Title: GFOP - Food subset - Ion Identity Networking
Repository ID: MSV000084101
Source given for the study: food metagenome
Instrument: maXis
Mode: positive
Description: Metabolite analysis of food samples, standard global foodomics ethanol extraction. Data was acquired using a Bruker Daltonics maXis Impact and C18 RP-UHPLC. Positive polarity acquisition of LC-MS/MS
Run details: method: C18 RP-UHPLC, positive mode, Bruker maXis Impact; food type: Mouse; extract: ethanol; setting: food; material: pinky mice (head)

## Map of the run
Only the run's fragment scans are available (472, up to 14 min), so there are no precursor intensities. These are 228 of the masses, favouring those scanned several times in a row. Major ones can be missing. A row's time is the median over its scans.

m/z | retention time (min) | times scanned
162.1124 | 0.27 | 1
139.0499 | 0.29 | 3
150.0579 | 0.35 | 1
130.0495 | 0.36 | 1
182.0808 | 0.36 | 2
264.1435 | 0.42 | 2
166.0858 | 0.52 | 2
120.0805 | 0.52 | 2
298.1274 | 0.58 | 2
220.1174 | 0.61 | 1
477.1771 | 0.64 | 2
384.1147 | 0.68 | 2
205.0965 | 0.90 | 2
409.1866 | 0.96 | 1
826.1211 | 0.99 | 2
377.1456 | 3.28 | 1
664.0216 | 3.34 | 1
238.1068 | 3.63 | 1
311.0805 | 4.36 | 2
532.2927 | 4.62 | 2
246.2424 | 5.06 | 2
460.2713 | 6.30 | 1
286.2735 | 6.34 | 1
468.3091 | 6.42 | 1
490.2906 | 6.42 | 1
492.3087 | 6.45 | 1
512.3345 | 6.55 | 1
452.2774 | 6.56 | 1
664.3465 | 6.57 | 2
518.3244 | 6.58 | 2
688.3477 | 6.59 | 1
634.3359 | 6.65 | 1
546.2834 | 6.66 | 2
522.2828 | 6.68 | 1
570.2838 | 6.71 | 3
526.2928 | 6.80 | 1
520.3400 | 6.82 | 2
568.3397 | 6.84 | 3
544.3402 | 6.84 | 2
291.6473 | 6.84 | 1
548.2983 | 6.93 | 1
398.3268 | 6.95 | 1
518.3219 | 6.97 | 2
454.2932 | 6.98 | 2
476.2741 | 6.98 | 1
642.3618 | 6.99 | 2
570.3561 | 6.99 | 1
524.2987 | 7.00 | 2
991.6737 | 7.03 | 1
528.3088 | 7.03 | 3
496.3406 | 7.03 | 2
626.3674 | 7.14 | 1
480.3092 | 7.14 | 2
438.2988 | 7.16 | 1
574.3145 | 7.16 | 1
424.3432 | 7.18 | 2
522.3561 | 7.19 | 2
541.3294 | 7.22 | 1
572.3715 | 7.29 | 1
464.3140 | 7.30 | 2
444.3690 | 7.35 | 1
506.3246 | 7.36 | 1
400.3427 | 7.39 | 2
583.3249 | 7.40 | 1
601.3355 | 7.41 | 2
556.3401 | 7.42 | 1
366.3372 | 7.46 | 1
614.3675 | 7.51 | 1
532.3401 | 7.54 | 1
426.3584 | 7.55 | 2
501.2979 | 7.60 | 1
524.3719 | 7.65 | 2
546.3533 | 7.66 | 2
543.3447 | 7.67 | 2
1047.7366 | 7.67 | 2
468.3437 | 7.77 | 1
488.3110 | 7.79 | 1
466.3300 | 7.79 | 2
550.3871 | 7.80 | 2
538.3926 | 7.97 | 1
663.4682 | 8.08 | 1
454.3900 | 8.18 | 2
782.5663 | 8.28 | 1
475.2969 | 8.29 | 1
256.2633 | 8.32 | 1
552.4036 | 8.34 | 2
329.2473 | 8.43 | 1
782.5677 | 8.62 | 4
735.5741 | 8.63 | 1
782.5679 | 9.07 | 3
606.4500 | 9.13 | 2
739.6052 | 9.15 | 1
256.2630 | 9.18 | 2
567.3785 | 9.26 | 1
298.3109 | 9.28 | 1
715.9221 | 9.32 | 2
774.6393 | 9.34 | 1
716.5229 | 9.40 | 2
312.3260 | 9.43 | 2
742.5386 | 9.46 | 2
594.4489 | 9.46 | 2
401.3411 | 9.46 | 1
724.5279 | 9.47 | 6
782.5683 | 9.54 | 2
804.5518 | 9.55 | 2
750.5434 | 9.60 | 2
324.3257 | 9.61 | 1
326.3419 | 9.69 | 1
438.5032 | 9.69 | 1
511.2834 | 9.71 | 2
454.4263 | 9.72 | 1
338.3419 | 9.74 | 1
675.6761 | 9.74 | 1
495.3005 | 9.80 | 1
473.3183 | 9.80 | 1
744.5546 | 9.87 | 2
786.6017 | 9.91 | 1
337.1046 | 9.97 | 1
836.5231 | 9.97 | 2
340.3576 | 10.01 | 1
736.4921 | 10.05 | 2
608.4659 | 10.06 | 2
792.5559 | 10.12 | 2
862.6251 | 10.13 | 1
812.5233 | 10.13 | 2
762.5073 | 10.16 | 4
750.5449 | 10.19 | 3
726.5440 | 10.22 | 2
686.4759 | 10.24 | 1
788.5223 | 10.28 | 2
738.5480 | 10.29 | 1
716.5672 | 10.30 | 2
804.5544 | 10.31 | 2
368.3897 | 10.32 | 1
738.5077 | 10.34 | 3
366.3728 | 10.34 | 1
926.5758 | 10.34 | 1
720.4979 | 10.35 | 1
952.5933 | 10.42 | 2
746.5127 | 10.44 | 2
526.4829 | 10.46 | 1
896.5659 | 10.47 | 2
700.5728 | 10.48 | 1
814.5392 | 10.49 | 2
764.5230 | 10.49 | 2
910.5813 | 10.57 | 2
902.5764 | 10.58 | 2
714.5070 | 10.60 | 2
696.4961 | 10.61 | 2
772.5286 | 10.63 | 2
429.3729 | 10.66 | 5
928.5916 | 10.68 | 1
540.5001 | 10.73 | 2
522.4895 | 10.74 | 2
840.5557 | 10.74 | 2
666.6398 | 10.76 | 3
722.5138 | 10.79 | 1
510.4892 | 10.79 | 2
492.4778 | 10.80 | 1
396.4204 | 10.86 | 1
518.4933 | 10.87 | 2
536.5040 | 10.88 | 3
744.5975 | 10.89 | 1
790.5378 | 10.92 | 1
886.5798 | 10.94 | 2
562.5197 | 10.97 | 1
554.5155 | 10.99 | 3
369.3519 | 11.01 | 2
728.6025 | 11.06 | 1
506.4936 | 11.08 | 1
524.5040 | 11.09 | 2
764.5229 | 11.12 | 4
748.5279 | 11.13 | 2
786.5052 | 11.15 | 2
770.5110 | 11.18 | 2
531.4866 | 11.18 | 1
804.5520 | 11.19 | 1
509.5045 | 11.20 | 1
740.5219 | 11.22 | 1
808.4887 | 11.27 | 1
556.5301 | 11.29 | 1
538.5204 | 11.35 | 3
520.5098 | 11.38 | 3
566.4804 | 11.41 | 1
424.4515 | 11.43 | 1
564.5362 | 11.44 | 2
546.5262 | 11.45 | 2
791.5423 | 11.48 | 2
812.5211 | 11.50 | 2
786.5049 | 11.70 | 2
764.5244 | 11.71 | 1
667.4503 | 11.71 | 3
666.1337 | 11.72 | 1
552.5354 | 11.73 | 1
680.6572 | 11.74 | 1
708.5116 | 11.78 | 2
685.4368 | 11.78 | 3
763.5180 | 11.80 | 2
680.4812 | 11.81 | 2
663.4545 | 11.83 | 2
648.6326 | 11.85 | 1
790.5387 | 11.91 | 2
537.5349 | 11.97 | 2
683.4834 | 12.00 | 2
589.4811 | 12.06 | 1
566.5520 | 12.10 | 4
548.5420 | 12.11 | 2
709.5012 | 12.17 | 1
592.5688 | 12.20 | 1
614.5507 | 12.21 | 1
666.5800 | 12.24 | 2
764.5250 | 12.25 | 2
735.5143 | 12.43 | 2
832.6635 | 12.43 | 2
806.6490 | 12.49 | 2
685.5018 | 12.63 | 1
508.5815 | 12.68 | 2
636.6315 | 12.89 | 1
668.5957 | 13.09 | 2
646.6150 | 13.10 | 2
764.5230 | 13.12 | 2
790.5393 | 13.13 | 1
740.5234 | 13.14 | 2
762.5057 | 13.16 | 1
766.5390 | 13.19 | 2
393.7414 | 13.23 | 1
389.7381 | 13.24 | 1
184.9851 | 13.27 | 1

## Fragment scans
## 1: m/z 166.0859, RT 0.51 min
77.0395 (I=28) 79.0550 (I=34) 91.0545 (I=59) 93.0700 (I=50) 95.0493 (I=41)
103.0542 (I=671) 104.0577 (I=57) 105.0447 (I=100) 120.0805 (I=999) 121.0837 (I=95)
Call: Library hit: Phenylalanine; C9H11NO2; [M+H]+; NC(Cc1ccccc1)C(=O)O.
Peak assignments: 120.0805 = C8H10N+ phenylalanine immonium | 103.0542 = C8H7+ loss of CH5NO2 | 95.0493 = C6H7O+ loss of C3H5NO | 93.0700 = C7H9+ loss of C2H3NO2 | 91.0545 = C7H7+ benzyl/tropylium | 79.0550 = C6H7+ loss of C3H5NO2

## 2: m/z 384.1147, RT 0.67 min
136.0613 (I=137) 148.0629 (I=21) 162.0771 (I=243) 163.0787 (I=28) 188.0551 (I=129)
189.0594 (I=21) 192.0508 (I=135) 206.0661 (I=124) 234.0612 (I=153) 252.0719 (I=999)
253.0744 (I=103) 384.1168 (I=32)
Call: C14H17N5O8, seen as [M+H]+. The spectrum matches S-N6-succinyladenosine, O=C(O)CC(Nc1ncnc2c1ncn2C1OC(CO)C(O)C1O)C(=O)O (MSI level 2). Isomers are not excluded.
Peak assignments: 384.1168 = C14H18N5O8+ precursor | 252.0719 = C9H10N5O4+ loss of C5H8O4 | 188.0551 = C7H10NO5+ loss of C7H8N4O3 | 162.0771 = C7H8N5+ | 136.0613 = C5H6N5+ protonated adenine

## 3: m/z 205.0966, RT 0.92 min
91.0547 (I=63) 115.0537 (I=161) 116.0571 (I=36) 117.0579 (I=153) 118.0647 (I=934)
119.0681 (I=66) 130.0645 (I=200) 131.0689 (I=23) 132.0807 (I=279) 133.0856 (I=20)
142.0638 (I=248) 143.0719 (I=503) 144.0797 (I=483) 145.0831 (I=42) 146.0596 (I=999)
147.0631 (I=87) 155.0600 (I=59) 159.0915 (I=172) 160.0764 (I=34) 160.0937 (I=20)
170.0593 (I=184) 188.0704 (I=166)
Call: Level 2: Tryptophan | C11H12N2O2 | [M+H]+ | NC(Cc1c[nH]c2ccccc12)C(=O)O Regioisomers cannot be ruled out by MS2.
Peak assignments: 188.0704 = C11H10NO2+ loss of NH3 | 170.0593 = C11H8NO+ loss of H2O + NH3 | 159.0915 = C10H11N2+ tryptophan immonium | 146.0596 = C9H8NO+ loss of C2H5NO | 144.0797 = C10H10N+ loss of CH3NO2 | 143.0719 = C10H9N+• | 132.0807 = C9H10N+ loss of C2H3NO2 | 130.0645 = C9H8N+ indolylmethyl (quinolinium) | 118.0647 = C8H8N+ loss of C3H5NO2 | 117.0579 = C8H7N+• | 115.0537 = C9H7+ loss of C2H6N2O2 | 91.0547 = C7H7+ loss of C4H6N2O2

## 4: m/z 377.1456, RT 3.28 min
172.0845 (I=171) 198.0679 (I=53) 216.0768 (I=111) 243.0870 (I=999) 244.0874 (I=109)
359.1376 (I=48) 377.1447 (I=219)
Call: Riboflavin, Cc1cc2nc3c(=O)[nH]c(=O)nc-3n(CC(O)C(O)C(O)CO)c2cc1C; C17H20N4O6, [M+H]+. No standard was run. (p = 0.95).
Peak assignments: 377.1447 = C17H21N4O6+ precursor | 216.0768 = C11H10N3O2+ loss of C6H11NO4
Ranked candidates for C17H20N4O6 [M+H]+: Riboflavin, Cc1cc2nc3c(=O)[nH]c(=O)nc-3n(CC(O)C(O)C(O)CO)c2cc1C, p=95% | other, p=5%

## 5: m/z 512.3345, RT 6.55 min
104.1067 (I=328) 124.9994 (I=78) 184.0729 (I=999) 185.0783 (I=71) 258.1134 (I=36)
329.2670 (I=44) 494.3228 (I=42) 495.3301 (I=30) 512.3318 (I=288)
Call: Tentatively the lipid LPC 16:0;O (C24H50NO8P, [M+H]+). (p = 0.98).
Peak assignments: 512.3318 = C24H51NO8P+ precursor | 494.3228 = C24H49NO7P+ loss of H2O | 329.2670 = C19H37O4+ loss of C5H14NO4P | 124.9994 = C2H6O4P+ | 104.1067 = C5H14NO+

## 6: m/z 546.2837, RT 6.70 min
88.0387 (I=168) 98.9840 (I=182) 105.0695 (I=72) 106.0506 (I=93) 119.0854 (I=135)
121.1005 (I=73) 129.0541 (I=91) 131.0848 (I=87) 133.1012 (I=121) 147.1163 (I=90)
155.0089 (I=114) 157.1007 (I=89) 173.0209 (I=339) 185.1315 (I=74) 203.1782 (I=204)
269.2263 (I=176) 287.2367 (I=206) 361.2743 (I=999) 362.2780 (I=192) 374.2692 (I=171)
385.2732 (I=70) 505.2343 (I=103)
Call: Tentatively the lipid LPS 20:4 (C26H44NO9P, [M+H]+). (p = 0.57).
Peak assignments: 385.2732 = C25H37O3+ | 374.2692 = C23H36NO3+ loss of C3H9O6P | 361.2743 = C23H37O3+ loss of C3H8NO6P | 287.2367 = C20H31O+ | 269.2263 = C20H29+ | 203.1782 = C15H23+ | 185.1315 = C14H17+ | 173.0209 = C3H10O6P+ | 157.1007 = C12H13+ | 147.1163 = C11H15+ | 133.1012 = C10H13+ | 131.0848 = C10H11+ | 129.0541 = C6H9O3+ | 121.1005 = C9H13+ | 119.0854 = C9H11+ | 106.0506 = C3H8NO3+ | 105.0695 = C8H9+ | 98.9840 = H4O4P+ | 88.0387 = C3H6NO2+

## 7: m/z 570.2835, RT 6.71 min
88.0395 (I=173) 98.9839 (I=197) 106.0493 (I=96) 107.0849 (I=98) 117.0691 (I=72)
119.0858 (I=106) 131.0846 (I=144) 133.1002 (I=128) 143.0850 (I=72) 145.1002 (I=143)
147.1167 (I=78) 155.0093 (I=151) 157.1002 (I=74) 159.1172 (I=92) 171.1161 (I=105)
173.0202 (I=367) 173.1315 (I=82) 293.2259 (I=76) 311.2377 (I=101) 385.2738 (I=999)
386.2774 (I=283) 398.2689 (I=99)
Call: LPS 22:6, C28H44NO9P, [M+H]+ (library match). Double-bond position and branching are not determined.
Peak assignments: 398.2689 = C25H36NO3+ loss of C3H9O6P | 385.2738 = C25H37O3+ loss of C3H8NO6P | 311.2377 = C22H31O+ | 293.2259 = C22H29+ | 173.1315 = C13H17+ | 173.0202 = C3H10O6P+ | 171.1161 = C13H15+ | 159.1172 = C12H15+ | 157.1002 = C12H13+ | 155.0093 = C3H8O5P+ | 147.1167 = C11H15+ | 145.1002 = C11H13+ | 143.0850 = C11H11+ | 133.1002 = C10H13+ | 131.0846 = C10H11+ | 119.0858 = C9H11+ | 117.0691 = C9H9+ | 107.0849 = C8H11+ | 106.0493 = C3H8NO3+ | 98.9839 = H4O4P+

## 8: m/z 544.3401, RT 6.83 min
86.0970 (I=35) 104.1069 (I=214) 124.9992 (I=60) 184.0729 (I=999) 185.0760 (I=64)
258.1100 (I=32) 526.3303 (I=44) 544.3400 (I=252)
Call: Fragments are those of a lysophosphatidylcholine. Mass fits LPC 20:4, C28H50NO7P, as [M+H]+. The chain is known only by its carbons and double bonds.
Peak assignments: 544.3400 = C28H51NO7P+ precursor | 526.3303 = C28H49NO6P+ loss of H2O | 124.9992 = C2H6O4P+ | 104.1069 = C5H14NO+

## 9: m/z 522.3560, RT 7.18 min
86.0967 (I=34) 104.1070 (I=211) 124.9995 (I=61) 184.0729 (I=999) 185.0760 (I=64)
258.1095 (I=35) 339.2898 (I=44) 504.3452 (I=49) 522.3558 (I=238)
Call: Lipid: LPC 18:1 (C26H52NO7P, [M+H]+). The chain is known only by its carbons and double bonds.
Peak assignments: 522.3558 = C26H53NO7P+ precursor | 504.3452 = C26H51NO6P+ loss of H2O | 339.2898 = C21H39O3+ loss of C5H14NO4P | 124.9995 = C2H6O4P+ | 104.1070 = C5H14NO+

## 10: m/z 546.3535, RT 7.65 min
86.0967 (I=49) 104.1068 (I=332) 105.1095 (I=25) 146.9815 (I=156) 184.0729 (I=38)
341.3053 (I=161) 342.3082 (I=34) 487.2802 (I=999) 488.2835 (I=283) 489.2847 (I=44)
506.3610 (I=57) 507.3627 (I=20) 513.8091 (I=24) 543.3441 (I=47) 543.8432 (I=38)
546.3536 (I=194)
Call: C26H54NO7P, seen as [M+Na]+: LPC 18:0.
Peak assignments: 487.2802 = C23H45NaO7P+ loss of C3H9N | 341.3053 = C21H41O3+ | 146.9815 = C2H5NaO4P+ | 104.1068 = C5H14NO+ | 86.0967 = C5H12N+

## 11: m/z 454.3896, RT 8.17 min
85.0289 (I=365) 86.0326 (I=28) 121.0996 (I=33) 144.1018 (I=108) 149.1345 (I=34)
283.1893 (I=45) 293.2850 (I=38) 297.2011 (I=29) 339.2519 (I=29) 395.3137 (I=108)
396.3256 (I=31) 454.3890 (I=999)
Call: [M+H]+ of CAR 20:1, C27H51NO4 (rule-based lipid annotation). Double-bond position and branching are not determined.
Peak assignments: 454.3890 = C27H52NO4+ precursor | 395.3137 = C24H43O4+ loss of C3H9N | 339.2519 = C20H35O4+ loss of C7H17N | 283.1893 = C16H27O4+ loss of C11H25N | 144.1018 = C7H14NO2+ | 85.0289 = C4H5O2+

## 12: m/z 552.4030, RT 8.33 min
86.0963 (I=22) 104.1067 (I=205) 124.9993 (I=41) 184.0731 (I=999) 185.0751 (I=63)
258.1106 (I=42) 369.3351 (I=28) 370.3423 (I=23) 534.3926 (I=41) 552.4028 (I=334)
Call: Fragments are those of a lysophosphatidylcholine. Mass fits LPC 20:0, C28H58NO7P, as [M+H]+. The spectrum gives chain length, not branching or attachment site.
Peak assignments: 552.4028 = C28H59NO7P+ precursor | 534.3926 = C28H57NO6P+ loss of H2O | 258.1106 = C8H21NO6P+ | 124.9993 = C2H6O4P+ | 104.1067 = C5H14NO+

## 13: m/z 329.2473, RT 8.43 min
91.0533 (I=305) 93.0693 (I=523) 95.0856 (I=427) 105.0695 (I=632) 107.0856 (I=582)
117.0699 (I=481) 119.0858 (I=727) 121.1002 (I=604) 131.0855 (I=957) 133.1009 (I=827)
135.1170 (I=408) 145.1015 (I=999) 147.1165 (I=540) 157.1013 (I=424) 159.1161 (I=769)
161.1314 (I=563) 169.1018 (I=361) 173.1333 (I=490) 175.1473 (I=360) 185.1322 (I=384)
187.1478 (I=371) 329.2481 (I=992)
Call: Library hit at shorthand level: FA 22:6 | C22H32O2 | [M+H]+. Double-bond position and branching are not determined.
Peak assignments: 329.2481 = C22H33O2+ precursor | 187.1478 = C14H19+ loss of C8H14O2 | 185.1322 = C14H17+ loss of C8H16O2 | 175.1473 = C13H19+ loss of C9H14O2 | 169.1018 = C13H13+ loss of C9H20O2 | 161.1314 = C12H17+ loss of C10H16O2 | 159.1161 = C12H15+ loss of C10H18O2 | 157.1013 = C12H13+ loss of C10H20O2 | 147.1165 = C11H15+ loss of C11H18O2 | 145.1015 = C11H13+ loss of C11H20O2 | 135.1170 = C10H15+ loss of C12H18O2 | 133.1009 = C10H13+ loss of C12H20O2 | 131.0855 = C10H11+ loss of C12H22O2 | 121.1002 = C9H13+ | 119.0858 = C9H11+ | 117.0699 = C9H9+ | 107.0856 = C8H11+ | 105.0695 = C8H9+ | 95.0856 = C7H11+ | 93.0693 = C7H9+ | 91.0533 = C7H7+

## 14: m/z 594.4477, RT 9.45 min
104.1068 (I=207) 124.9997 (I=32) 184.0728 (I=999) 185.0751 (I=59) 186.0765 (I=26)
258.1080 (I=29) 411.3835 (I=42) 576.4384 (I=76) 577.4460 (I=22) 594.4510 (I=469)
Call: LPC 23:0, C31H64NO7P, [M+H]+; lysophosphatidylcholine by its class-specific fragments.
Peak assignments: 594.4510 = C31H65NO7P+ precursor | 576.4384 = C31H63NO6P+ loss of H2O | 411.3835 = C26H51O3+ loss of C5H14NO4P | 104.1068 = C5H14NO+

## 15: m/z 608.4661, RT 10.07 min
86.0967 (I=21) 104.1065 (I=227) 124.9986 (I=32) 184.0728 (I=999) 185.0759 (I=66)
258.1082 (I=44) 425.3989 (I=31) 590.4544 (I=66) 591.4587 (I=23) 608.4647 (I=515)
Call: Level 3: LPC 24:0 | C32H66NO7P | [M+H]+. Branching and the place of the chain on the backbone are not determined.
Peak assignments: 608.4647 = C32H67NO7P+ precursor | 590.4544 = C32H65NO6P+ loss of H2O | 104.1065 = C5H14NO+

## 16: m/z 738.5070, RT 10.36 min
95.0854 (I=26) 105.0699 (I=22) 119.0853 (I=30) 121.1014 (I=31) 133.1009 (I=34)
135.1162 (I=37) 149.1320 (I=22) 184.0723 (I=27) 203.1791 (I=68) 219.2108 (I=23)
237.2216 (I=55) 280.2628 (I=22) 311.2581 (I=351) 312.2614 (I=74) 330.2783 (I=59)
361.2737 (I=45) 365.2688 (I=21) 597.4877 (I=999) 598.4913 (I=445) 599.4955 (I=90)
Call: Fragments are those of a phosphatidylethanolamine. Mass fits PE 36:5, C41H72NO8P, as [M+H]+.
Peak assignments: 597.4877 = C39H65O4+ loss of C2H8NO4P | 361.2737 = C23H37O3+ | 330.2783 = C22H36NO+ | 311.2581 = C19H35O3+ | 237.2216 = C16H29O+ | 203.1791 = C15H23+

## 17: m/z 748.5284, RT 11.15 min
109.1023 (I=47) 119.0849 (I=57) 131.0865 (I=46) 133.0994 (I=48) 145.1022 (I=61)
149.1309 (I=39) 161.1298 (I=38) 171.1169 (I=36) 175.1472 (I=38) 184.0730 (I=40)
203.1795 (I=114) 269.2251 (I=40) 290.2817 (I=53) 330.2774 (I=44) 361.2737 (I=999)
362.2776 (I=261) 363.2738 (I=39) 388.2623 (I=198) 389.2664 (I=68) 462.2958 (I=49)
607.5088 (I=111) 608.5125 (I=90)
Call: Lipid PE O-38:7 (C43H74NO7P, [M+H]+); chains and positions are not fixed. (p = 0.91).
Peak assignments: 607.5088 = C41H67O3+ loss of C2H8NO4P | 462.2958 = C23H45NO6P+ | 361.2737 = C23H37O3+ | 330.2774 = C22H36NO+ | 269.2251 = C20H29+ | 203.1795 = C15H23+ | 119.0849 = C9H11+

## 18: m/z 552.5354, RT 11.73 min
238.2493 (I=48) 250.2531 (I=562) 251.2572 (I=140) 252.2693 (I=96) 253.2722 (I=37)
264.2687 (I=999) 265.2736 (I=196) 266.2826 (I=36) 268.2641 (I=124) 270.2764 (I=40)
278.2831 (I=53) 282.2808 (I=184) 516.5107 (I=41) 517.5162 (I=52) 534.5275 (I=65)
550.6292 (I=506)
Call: ceramide; Cer 35:1;O2; C35H69NO3; [M+H]+. Only the total of carbons and double bonds is known.
Peak assignments: 278.2831 = C19H36N+ | 268.2641 = C17H34NO+ | 264.2687 = C18H34N+ | 252.2693 = C17H34N+ | 250.2531 = C17H32N+

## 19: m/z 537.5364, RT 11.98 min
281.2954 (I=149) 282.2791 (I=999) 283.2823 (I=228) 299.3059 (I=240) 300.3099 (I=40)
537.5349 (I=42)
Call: [M+H]+ of C34H68N2O2; a weak lead is N-[2-(hexadecanoylamino)ethyl]hexadecanamide, CCCCCCCCCCCCCCCC(=O)NCCNC(=O)CCCCCCCCCCCCCCC or something close to it. (p = 0.68). Likely class: Fatty Acyls.
Peak assignments: 537.5349 = C34H69N2O2+ precursor | 299.3059 = C18H39N2O+ | 282.2791 = C18H36NO+ | 281.2954 = C18H37N2+

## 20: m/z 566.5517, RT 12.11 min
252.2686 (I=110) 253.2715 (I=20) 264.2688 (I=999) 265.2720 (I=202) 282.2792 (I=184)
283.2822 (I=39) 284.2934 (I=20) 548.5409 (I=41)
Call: The fragments point to ceramide: Cer 18:1;O2/18:0, C36H71NO3, [M+H]+. Double-bond positions are not determined.
Peak assignments: 548.5409 = C36H70NO2+ loss of H2O | 282.2792 = C18H36NO+ | 264.2688 = C18H34N+ | 252.2686 = C17H34N+

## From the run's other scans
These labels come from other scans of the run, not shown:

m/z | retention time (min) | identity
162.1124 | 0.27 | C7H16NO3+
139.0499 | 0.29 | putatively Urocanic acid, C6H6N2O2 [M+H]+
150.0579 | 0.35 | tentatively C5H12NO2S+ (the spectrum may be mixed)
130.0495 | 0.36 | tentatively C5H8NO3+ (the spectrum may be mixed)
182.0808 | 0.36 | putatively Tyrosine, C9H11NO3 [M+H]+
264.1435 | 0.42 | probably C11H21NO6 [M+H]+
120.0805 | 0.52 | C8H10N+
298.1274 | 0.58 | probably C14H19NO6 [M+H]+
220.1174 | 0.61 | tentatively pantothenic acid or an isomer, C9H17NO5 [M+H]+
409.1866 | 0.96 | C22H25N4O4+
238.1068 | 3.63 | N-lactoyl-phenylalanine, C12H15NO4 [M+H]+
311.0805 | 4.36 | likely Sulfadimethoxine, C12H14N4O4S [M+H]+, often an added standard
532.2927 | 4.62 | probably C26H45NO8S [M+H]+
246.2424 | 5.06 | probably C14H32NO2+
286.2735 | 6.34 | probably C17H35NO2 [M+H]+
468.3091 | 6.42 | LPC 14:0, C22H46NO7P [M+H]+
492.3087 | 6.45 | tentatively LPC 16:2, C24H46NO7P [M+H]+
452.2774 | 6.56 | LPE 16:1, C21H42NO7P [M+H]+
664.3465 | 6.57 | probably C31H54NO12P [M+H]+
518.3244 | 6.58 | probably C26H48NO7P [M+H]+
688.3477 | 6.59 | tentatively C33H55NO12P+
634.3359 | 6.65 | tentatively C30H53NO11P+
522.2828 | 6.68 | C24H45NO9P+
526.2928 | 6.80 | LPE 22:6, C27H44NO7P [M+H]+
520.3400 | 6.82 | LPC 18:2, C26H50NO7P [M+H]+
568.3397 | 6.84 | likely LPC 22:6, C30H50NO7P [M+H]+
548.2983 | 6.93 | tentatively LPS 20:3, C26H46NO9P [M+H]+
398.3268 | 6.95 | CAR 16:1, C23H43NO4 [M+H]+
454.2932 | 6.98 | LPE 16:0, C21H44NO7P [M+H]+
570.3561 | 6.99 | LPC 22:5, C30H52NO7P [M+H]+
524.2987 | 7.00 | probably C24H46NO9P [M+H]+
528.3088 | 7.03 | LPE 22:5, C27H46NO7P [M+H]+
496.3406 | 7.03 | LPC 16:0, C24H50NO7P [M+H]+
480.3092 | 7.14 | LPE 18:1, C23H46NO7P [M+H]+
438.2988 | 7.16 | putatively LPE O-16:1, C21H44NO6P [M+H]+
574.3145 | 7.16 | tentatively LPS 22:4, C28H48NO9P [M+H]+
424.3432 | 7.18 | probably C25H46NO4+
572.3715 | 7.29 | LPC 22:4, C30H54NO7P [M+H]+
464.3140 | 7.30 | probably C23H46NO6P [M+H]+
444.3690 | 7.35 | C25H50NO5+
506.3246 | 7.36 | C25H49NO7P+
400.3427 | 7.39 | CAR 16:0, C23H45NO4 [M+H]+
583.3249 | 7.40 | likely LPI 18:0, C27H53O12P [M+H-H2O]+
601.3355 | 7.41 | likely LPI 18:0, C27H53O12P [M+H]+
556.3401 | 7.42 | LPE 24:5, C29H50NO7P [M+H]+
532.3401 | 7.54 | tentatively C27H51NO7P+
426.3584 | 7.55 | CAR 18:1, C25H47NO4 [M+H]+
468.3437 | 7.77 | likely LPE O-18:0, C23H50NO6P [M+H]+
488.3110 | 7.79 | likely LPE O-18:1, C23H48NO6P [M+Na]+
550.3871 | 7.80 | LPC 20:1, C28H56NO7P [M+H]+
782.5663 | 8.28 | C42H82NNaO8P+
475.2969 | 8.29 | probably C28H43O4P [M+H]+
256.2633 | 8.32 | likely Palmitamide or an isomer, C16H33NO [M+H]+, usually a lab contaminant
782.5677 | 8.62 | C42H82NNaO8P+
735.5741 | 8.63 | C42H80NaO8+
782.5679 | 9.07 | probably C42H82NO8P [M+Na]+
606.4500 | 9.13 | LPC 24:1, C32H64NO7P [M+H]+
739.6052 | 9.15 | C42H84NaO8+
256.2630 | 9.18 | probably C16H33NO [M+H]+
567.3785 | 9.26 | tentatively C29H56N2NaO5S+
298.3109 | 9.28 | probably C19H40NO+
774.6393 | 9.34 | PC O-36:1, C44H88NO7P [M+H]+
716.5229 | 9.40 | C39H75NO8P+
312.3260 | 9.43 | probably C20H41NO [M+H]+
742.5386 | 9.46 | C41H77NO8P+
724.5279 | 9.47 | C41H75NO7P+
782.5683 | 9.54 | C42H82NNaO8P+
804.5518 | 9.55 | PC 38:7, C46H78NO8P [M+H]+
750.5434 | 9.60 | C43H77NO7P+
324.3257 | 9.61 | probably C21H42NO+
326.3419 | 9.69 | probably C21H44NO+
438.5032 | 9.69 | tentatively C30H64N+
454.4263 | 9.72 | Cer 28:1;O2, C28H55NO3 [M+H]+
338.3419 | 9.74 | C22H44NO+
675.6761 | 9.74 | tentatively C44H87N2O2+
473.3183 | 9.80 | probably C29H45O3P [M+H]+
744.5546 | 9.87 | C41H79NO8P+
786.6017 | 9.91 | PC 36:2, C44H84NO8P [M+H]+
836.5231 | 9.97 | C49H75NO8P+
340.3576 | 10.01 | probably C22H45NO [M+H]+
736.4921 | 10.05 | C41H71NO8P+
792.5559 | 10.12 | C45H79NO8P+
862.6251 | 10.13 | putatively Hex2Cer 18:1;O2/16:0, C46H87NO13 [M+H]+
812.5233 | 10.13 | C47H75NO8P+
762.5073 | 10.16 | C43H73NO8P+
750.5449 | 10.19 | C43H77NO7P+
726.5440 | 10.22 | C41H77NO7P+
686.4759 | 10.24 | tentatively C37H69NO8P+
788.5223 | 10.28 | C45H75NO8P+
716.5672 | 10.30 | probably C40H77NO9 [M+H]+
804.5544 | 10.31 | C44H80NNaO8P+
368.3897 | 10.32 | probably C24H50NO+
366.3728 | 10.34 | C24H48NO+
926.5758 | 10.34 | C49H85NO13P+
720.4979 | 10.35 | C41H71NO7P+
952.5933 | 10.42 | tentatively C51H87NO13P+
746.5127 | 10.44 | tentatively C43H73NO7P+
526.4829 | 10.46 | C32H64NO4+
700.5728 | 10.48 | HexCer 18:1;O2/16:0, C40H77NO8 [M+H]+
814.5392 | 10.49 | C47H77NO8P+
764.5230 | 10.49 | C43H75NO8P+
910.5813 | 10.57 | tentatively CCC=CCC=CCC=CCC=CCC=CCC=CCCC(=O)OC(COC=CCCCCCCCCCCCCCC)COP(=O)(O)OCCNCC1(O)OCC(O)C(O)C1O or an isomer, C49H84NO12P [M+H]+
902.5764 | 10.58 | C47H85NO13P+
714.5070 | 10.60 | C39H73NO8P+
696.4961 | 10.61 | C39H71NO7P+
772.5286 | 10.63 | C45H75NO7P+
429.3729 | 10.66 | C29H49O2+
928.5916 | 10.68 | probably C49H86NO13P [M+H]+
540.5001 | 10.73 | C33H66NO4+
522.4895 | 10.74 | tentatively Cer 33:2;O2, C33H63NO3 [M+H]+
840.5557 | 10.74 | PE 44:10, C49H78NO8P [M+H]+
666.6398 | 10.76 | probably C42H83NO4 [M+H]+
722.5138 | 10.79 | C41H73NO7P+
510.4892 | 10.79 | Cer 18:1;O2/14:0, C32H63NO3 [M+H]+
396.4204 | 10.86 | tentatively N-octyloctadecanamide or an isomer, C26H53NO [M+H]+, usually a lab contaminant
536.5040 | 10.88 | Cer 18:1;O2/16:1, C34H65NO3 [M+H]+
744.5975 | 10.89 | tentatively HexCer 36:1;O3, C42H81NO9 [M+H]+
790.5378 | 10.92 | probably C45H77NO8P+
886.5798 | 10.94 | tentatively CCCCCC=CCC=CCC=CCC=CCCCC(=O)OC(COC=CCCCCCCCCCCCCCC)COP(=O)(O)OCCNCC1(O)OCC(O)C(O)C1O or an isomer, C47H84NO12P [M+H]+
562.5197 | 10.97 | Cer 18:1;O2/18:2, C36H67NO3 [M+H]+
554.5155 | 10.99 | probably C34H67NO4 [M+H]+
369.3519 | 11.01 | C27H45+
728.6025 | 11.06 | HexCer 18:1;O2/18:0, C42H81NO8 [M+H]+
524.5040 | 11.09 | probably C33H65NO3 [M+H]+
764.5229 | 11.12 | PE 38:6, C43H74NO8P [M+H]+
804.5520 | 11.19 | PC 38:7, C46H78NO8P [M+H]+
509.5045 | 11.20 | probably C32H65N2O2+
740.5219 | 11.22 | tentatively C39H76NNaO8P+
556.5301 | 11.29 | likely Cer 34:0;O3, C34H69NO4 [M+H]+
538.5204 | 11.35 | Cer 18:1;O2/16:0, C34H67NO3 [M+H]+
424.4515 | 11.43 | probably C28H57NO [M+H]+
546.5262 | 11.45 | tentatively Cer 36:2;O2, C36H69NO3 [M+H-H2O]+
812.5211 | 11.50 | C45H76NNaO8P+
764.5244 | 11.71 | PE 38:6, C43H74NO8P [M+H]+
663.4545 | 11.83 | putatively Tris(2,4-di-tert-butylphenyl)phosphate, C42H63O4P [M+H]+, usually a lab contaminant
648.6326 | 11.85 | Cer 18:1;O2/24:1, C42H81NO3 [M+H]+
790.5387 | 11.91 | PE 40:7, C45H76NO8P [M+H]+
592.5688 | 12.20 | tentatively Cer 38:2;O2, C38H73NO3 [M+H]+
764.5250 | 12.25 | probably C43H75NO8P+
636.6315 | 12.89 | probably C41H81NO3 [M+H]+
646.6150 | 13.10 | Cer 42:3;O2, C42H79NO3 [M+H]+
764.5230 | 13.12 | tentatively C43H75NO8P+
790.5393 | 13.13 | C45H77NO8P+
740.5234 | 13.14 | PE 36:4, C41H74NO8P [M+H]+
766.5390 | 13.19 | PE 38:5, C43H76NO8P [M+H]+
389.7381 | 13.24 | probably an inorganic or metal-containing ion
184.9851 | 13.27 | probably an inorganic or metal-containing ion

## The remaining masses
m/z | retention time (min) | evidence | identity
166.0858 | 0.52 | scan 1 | putatively Phenylalanine, C9H11NO2 [M+H]+
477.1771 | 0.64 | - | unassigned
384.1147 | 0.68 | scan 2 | putatively S-N6-succinyladenosine, C14H17N5O8 [M+H]+
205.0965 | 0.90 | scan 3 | putatively Tryptophan, C11H12N2O2 [M+H]+
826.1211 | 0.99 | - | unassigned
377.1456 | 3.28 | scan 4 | Riboflavin, C17H20N4O6 [M+H]+
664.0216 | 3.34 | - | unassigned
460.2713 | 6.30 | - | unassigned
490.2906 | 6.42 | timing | probably [M+Na]+ of the molecule that gives 468.3091 (LPC 14:0)
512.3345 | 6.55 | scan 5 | tentatively LPC 16:0;O, C24H50NO8P [M+H]+
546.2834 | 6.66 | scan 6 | tentatively LPS 20:4, C26H44NO9P [M+H]+
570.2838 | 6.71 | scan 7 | putatively LPS 22:6, C28H44NO9P [M+H]+
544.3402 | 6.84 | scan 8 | LPC 20:4, C28H50NO7P [M+H]+
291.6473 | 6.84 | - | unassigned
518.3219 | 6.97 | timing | probably [M+Na]+ of the molecule that gives 496.3406 (LPC 16:0)
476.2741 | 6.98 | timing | probably [M+Na]+ of the molecule that gives 454.2932 (LPE 16:0)
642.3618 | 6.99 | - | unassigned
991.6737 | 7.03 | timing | probably [2M+H]+ of the molecule that gives 496.3406 (LPC 16:0)
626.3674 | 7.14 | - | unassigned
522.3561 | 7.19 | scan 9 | LPC 18:1, C26H52NO7P [M+H]+
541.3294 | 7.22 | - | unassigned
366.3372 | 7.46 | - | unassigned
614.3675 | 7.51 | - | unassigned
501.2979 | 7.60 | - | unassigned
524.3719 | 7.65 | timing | probably [M+H]+ of the molecule that gives 546.3533 (putatively LPC 18:0)
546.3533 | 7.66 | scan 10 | putatively LPC 18:0, C26H54NO7P [M+Na]+
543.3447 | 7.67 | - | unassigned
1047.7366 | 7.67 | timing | probably [2M+H]+ of the molecule that gives 546.3533 (putatively LPC 18:0)
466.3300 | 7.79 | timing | probably [M+H]+ of the molecule that gives 488.3110 (likely LPE O-18:1)
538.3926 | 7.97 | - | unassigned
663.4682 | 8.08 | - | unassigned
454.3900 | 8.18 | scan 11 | CAR 20:1, C27H51NO4 [M+H]+
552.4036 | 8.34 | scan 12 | LPC 20:0, C28H58NO7P [M+H]+
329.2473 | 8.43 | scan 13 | putatively FA 22:6, C22H32O2 [M+H]+
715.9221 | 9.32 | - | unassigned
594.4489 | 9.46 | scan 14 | LPC 23:0, C31H64NO7P [M+H]+
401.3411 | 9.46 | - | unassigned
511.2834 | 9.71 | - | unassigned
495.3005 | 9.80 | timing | probably [M+Na]+ of the molecule that gives 473.3183 (C29H45O3P)
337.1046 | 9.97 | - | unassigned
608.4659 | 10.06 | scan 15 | LPC 24:0, C32H66NO7P [M+H]+
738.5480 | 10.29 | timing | probably [M+Na]+ of the molecule that gives 716.5672 (C40H77NO9)
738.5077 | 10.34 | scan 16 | PE 36:5, C41H72NO8P [M+H]+
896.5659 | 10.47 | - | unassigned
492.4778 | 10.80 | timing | probably [M+H-H2O]+ of the molecule that gives 510.4892 (Cer 18:1;O2/14:0)
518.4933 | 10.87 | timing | probably [M+H-H2O]+ of the molecule that gives 536.5040 (Cer 18:1;O2/16:1)
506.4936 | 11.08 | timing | probably [M+H-H2O]+ of the molecule that gives 524.5040 (C33H65NO3)
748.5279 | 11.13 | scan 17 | PE O-38:7, C43H74NO7P [M+H]+
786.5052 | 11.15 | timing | probably [M+Na]+ of the molecule that gives 764.5229 (PE 38:6)
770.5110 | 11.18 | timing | probably [M+Na]+ of the molecule that gives 748.5279 (PE O-38:7)
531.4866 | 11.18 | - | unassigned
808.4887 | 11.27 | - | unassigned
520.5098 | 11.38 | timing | probably [M+H-H2O]+ of the molecule that gives 538.5204 (Cer 18:1;O2/16:0)
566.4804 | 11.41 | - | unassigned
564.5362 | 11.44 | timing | probably [M+H]+ of the molecule that gives 546.5262 (tentatively Cer 36:2;O2)
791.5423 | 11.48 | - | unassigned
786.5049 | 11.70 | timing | probably [M+Na]+ of the molecule that gives 764.5244 (PE 38:6)
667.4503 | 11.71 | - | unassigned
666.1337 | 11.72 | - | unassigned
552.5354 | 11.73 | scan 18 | Cer 35:1;O2, C35H69NO3 [M+H]+
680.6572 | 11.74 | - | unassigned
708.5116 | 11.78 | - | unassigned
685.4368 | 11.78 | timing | probably [M+Na]+ of the molecule that gives 663.4545 (putatively Tris(2,4-di-tert-butylphenyl)phosphate), usually a lab contaminant
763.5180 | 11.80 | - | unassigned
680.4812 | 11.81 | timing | probably [M+NH4]+ of the molecule that gives 663.4545 (putatively Tris(2,4-di-tert-butylphenyl)phosphate), usually a lab contaminant
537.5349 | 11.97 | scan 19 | tentatively N-[2-(hexadecanoylamino)ethyl]hexadecanamide or an isomer, C34H68N2O2 [M+H]+, usually a lab contaminant
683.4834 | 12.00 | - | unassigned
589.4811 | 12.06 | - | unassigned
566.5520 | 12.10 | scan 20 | Cer 18:1;O2/18:0, C36H71NO3 [M+H]+
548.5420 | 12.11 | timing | probably [M+H-H2O]+ of the molecule that gives 566.5520 (Cer 18:1;O2/18:0)
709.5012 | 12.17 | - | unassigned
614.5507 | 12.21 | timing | probably [M+Na]+ of the molecule that gives 592.5688 (tentatively Cer 38:2;O2)
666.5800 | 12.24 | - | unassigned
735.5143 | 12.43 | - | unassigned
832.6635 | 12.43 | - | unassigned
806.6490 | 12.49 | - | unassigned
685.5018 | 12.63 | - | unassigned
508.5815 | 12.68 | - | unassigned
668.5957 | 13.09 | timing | probably [M+Na]+ of the molecule that gives 646.6150 (Cer 42:3;O2)
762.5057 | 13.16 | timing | probably [M+Na]+ of the molecule that gives 740.5234 (PE 36:4)
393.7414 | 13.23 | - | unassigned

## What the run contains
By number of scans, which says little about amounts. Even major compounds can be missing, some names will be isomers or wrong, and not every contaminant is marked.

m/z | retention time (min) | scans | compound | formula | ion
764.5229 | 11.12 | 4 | PE 38:6 | C43H74NO8P | [M+H]+
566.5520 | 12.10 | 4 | Cer 18:1;O2/18:0 | C36H71NO3 | [M+H]+
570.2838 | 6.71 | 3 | putatively LPS 22:6 | C28H44NO9P | [M+H]+
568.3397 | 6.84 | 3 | likely LPC 22:6 | C30H50NO7P | [M+H]+
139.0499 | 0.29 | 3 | putatively Urocanic acid | C6H6N2O2 | [M+H]+
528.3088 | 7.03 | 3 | LPE 22:5 | C27H46NO7P | [M+H]+
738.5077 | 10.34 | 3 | PE 36:5 | C41H72NO8P | [M+H]+
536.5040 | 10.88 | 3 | Cer 18:1;O2/16:1 | C34H65NO3 | [M+H]+
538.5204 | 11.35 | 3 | Cer 18:1;O2/16:0 | C34H67NO3 | [M+H]+
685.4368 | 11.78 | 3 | putatively Tris(2,4-di-tert-butylphenyl)phosphate, usually a lab contaminant | C42H63O4P | probably [M+Na]+
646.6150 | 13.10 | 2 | Cer 42:3;O2 | C42H79NO3 | [M+H]+
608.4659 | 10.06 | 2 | LPC 24:0 | C32H66NO7P | [M+H]+
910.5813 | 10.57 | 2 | tentatively CCC=CCC=CCC=CCC=CCC=CCC=CCCC(=O)OC(COC=CCCCCCCCCCCCCCC)COP(=O)(O)OCCNCC1(O)OCC(O)C(O)C1O or an isomer | C49H84NO12P | [M+H]+
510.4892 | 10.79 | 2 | Cer 18:1;O2/14:0 | C32H63NO3 | [M+H]+
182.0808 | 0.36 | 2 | putatively Tyrosine | C9H11NO3 | [M+H]+
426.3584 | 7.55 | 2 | CAR 18:1 | C25H47NO4 | [M+H]+
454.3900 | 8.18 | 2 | CAR 20:1 | C27H51NO4 | [M+H]+
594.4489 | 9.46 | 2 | LPC 23:0 | C31H64NO7P | [M+H]+
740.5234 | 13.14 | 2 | PE 36:4 | C41H74NO8P | [M+H]+
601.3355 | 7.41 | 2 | likely LPI 18:0 | C27H53O12P | [M+H]+
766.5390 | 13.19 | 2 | PE 38:5 | C43H76NO8P | [M+H]+
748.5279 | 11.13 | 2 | PE O-38:7 | C43H74NO7P | [M+H]+
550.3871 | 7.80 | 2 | LPC 20:1 | C28H56NO7P | [M+H]+
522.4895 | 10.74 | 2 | tentatively Cer 33:2;O2 | C33H63NO3 | [M+H]+
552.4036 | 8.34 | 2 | LPC 20:0 | C28H58NO7P | [M+H]+
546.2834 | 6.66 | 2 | tentatively LPS 20:4 | C26H44NO9P | [M+H]+
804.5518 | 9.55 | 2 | PC 38:7 | C46H78NO8P | [M+H]+
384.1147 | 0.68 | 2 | putatively S-N6-succinyladenosine | C14H17N5O8 | [M+H]+
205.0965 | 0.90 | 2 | putatively Tryptophan | C11H12N2O2 | [M+H]+
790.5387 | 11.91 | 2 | PE 40:7 | C45H76NO8P | [M+H]+
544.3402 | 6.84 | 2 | LPC 20:4 | C28H50NO7P | [M+H]+
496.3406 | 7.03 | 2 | LPC 16:0 | C24H50NO7P | [M+H]+
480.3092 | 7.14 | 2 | LPE 18:1 | C23H46NO7P | [M+H]+
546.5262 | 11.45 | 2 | tentatively Cer 36:2;O2 | C36H69NO3 | [M+H-H2O]+
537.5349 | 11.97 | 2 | tentatively N-[2-(hexadecanoylamino)ethyl]hexadecanamide or an isomer, usually a lab contaminant | C34H68N2O2 | [M+H]+
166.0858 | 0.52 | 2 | putatively Phenylalanine | C9H11NO2 | [M+H]+
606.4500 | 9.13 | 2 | LPC 24:1 | C32H64NO7P | [M+H]+
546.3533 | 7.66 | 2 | putatively LPC 18:0 | C26H54NO7P | [M+Na]+
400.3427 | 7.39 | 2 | CAR 16:0 | C23H45NO4 | [M+H]+
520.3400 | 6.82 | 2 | LPC 18:2 | C26H50NO7P | [M+H]+
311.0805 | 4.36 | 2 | likely Sulfadimethoxine, often an added standard | C12H14N4O4S | [M+H]+
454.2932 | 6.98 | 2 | LPE 16:0 | C21H44NO7P | [M+H]+
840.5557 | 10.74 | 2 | PE 44:10 | C49H78NO8P | [M+H]+
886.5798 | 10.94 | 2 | tentatively CCCCCC=CCC=CCC=CCC=CCCCC(=O)OC(COC=CCCCCCCCCCCCCCC)COP(=O)(O)OCCNCC1(O)OCC(O)C(O)C1O or an isomer | C47H84NO12P | [M+H]+
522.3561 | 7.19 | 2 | LPC 18:1 | C26H52NO7P | [M+H]+
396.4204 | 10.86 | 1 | tentatively N-octyloctadecanamide or an isomer, usually a lab contaminant | C26H53NO | [M+H]+
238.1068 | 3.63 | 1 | N-lactoyl-phenylalanine | C12H15NO4 | [M+H]+
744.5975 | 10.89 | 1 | tentatively HexCer 36:1;O3 | C42H81NO9 | [M+H]+
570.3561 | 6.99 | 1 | LPC 22:5 | C30H52NO7P | [M+H]+
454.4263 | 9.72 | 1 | Cer 28:1;O2 | C28H55NO3 | [M+H]+
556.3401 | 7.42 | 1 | LPE 24:5 | C29H50NO7P | [M+H]+
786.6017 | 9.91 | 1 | PC 36:2 | C44H84NO8P | [M+H]+
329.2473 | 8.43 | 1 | putatively FA 22:6 | C22H32O2 | [M+H]+
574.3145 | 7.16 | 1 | tentatively LPS 22:4 | C28H48NO9P | [M+H]+
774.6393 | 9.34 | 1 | PC O-36:1 | C44H88NO7P | [M+H]+
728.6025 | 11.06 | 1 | HexCer 18:1;O2/18:0 | C42H81NO8 | [M+H]+
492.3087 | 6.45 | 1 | tentatively LPC 16:2 | C24H46NO7P | [M+H]+
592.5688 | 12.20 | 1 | tentatively Cer 38:2;O2 | C38H73NO3 | [M+H]+
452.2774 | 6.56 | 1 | LPE 16:1 | C21H42NO7P | [M+H]+
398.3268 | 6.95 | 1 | CAR 16:1 | C23H43NO4 | [M+H]+
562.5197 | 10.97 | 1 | Cer 18:1;O2/18:2 | C36H67NO3 | [M+H]+
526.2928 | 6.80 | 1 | LPE 22:6 | C27H44NO7P | [M+H]+
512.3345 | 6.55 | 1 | tentatively LPC 16:0;O | C24H50NO8P | [M+H]+
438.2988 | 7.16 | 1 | putatively LPE O-16:1 | C21H44NO6P | [M+H]+
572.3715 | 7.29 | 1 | LPC 22:4 | C30H54NO7P | [M+H]+
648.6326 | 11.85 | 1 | Cer 18:1;O2/24:1 | C42H81NO3 | [M+H]+
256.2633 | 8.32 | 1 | likely Palmitamide or an isomer, usually a lab contaminant | C16H33NO | [M+H]+
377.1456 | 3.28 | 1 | Riboflavin | C17H20N4O6 | [M+H]+
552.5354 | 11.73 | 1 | Cer 35:1;O2 | C35H69NO3 | [M+H]+
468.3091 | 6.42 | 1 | LPC 14:0 | C22H46NO7P | [M+H]+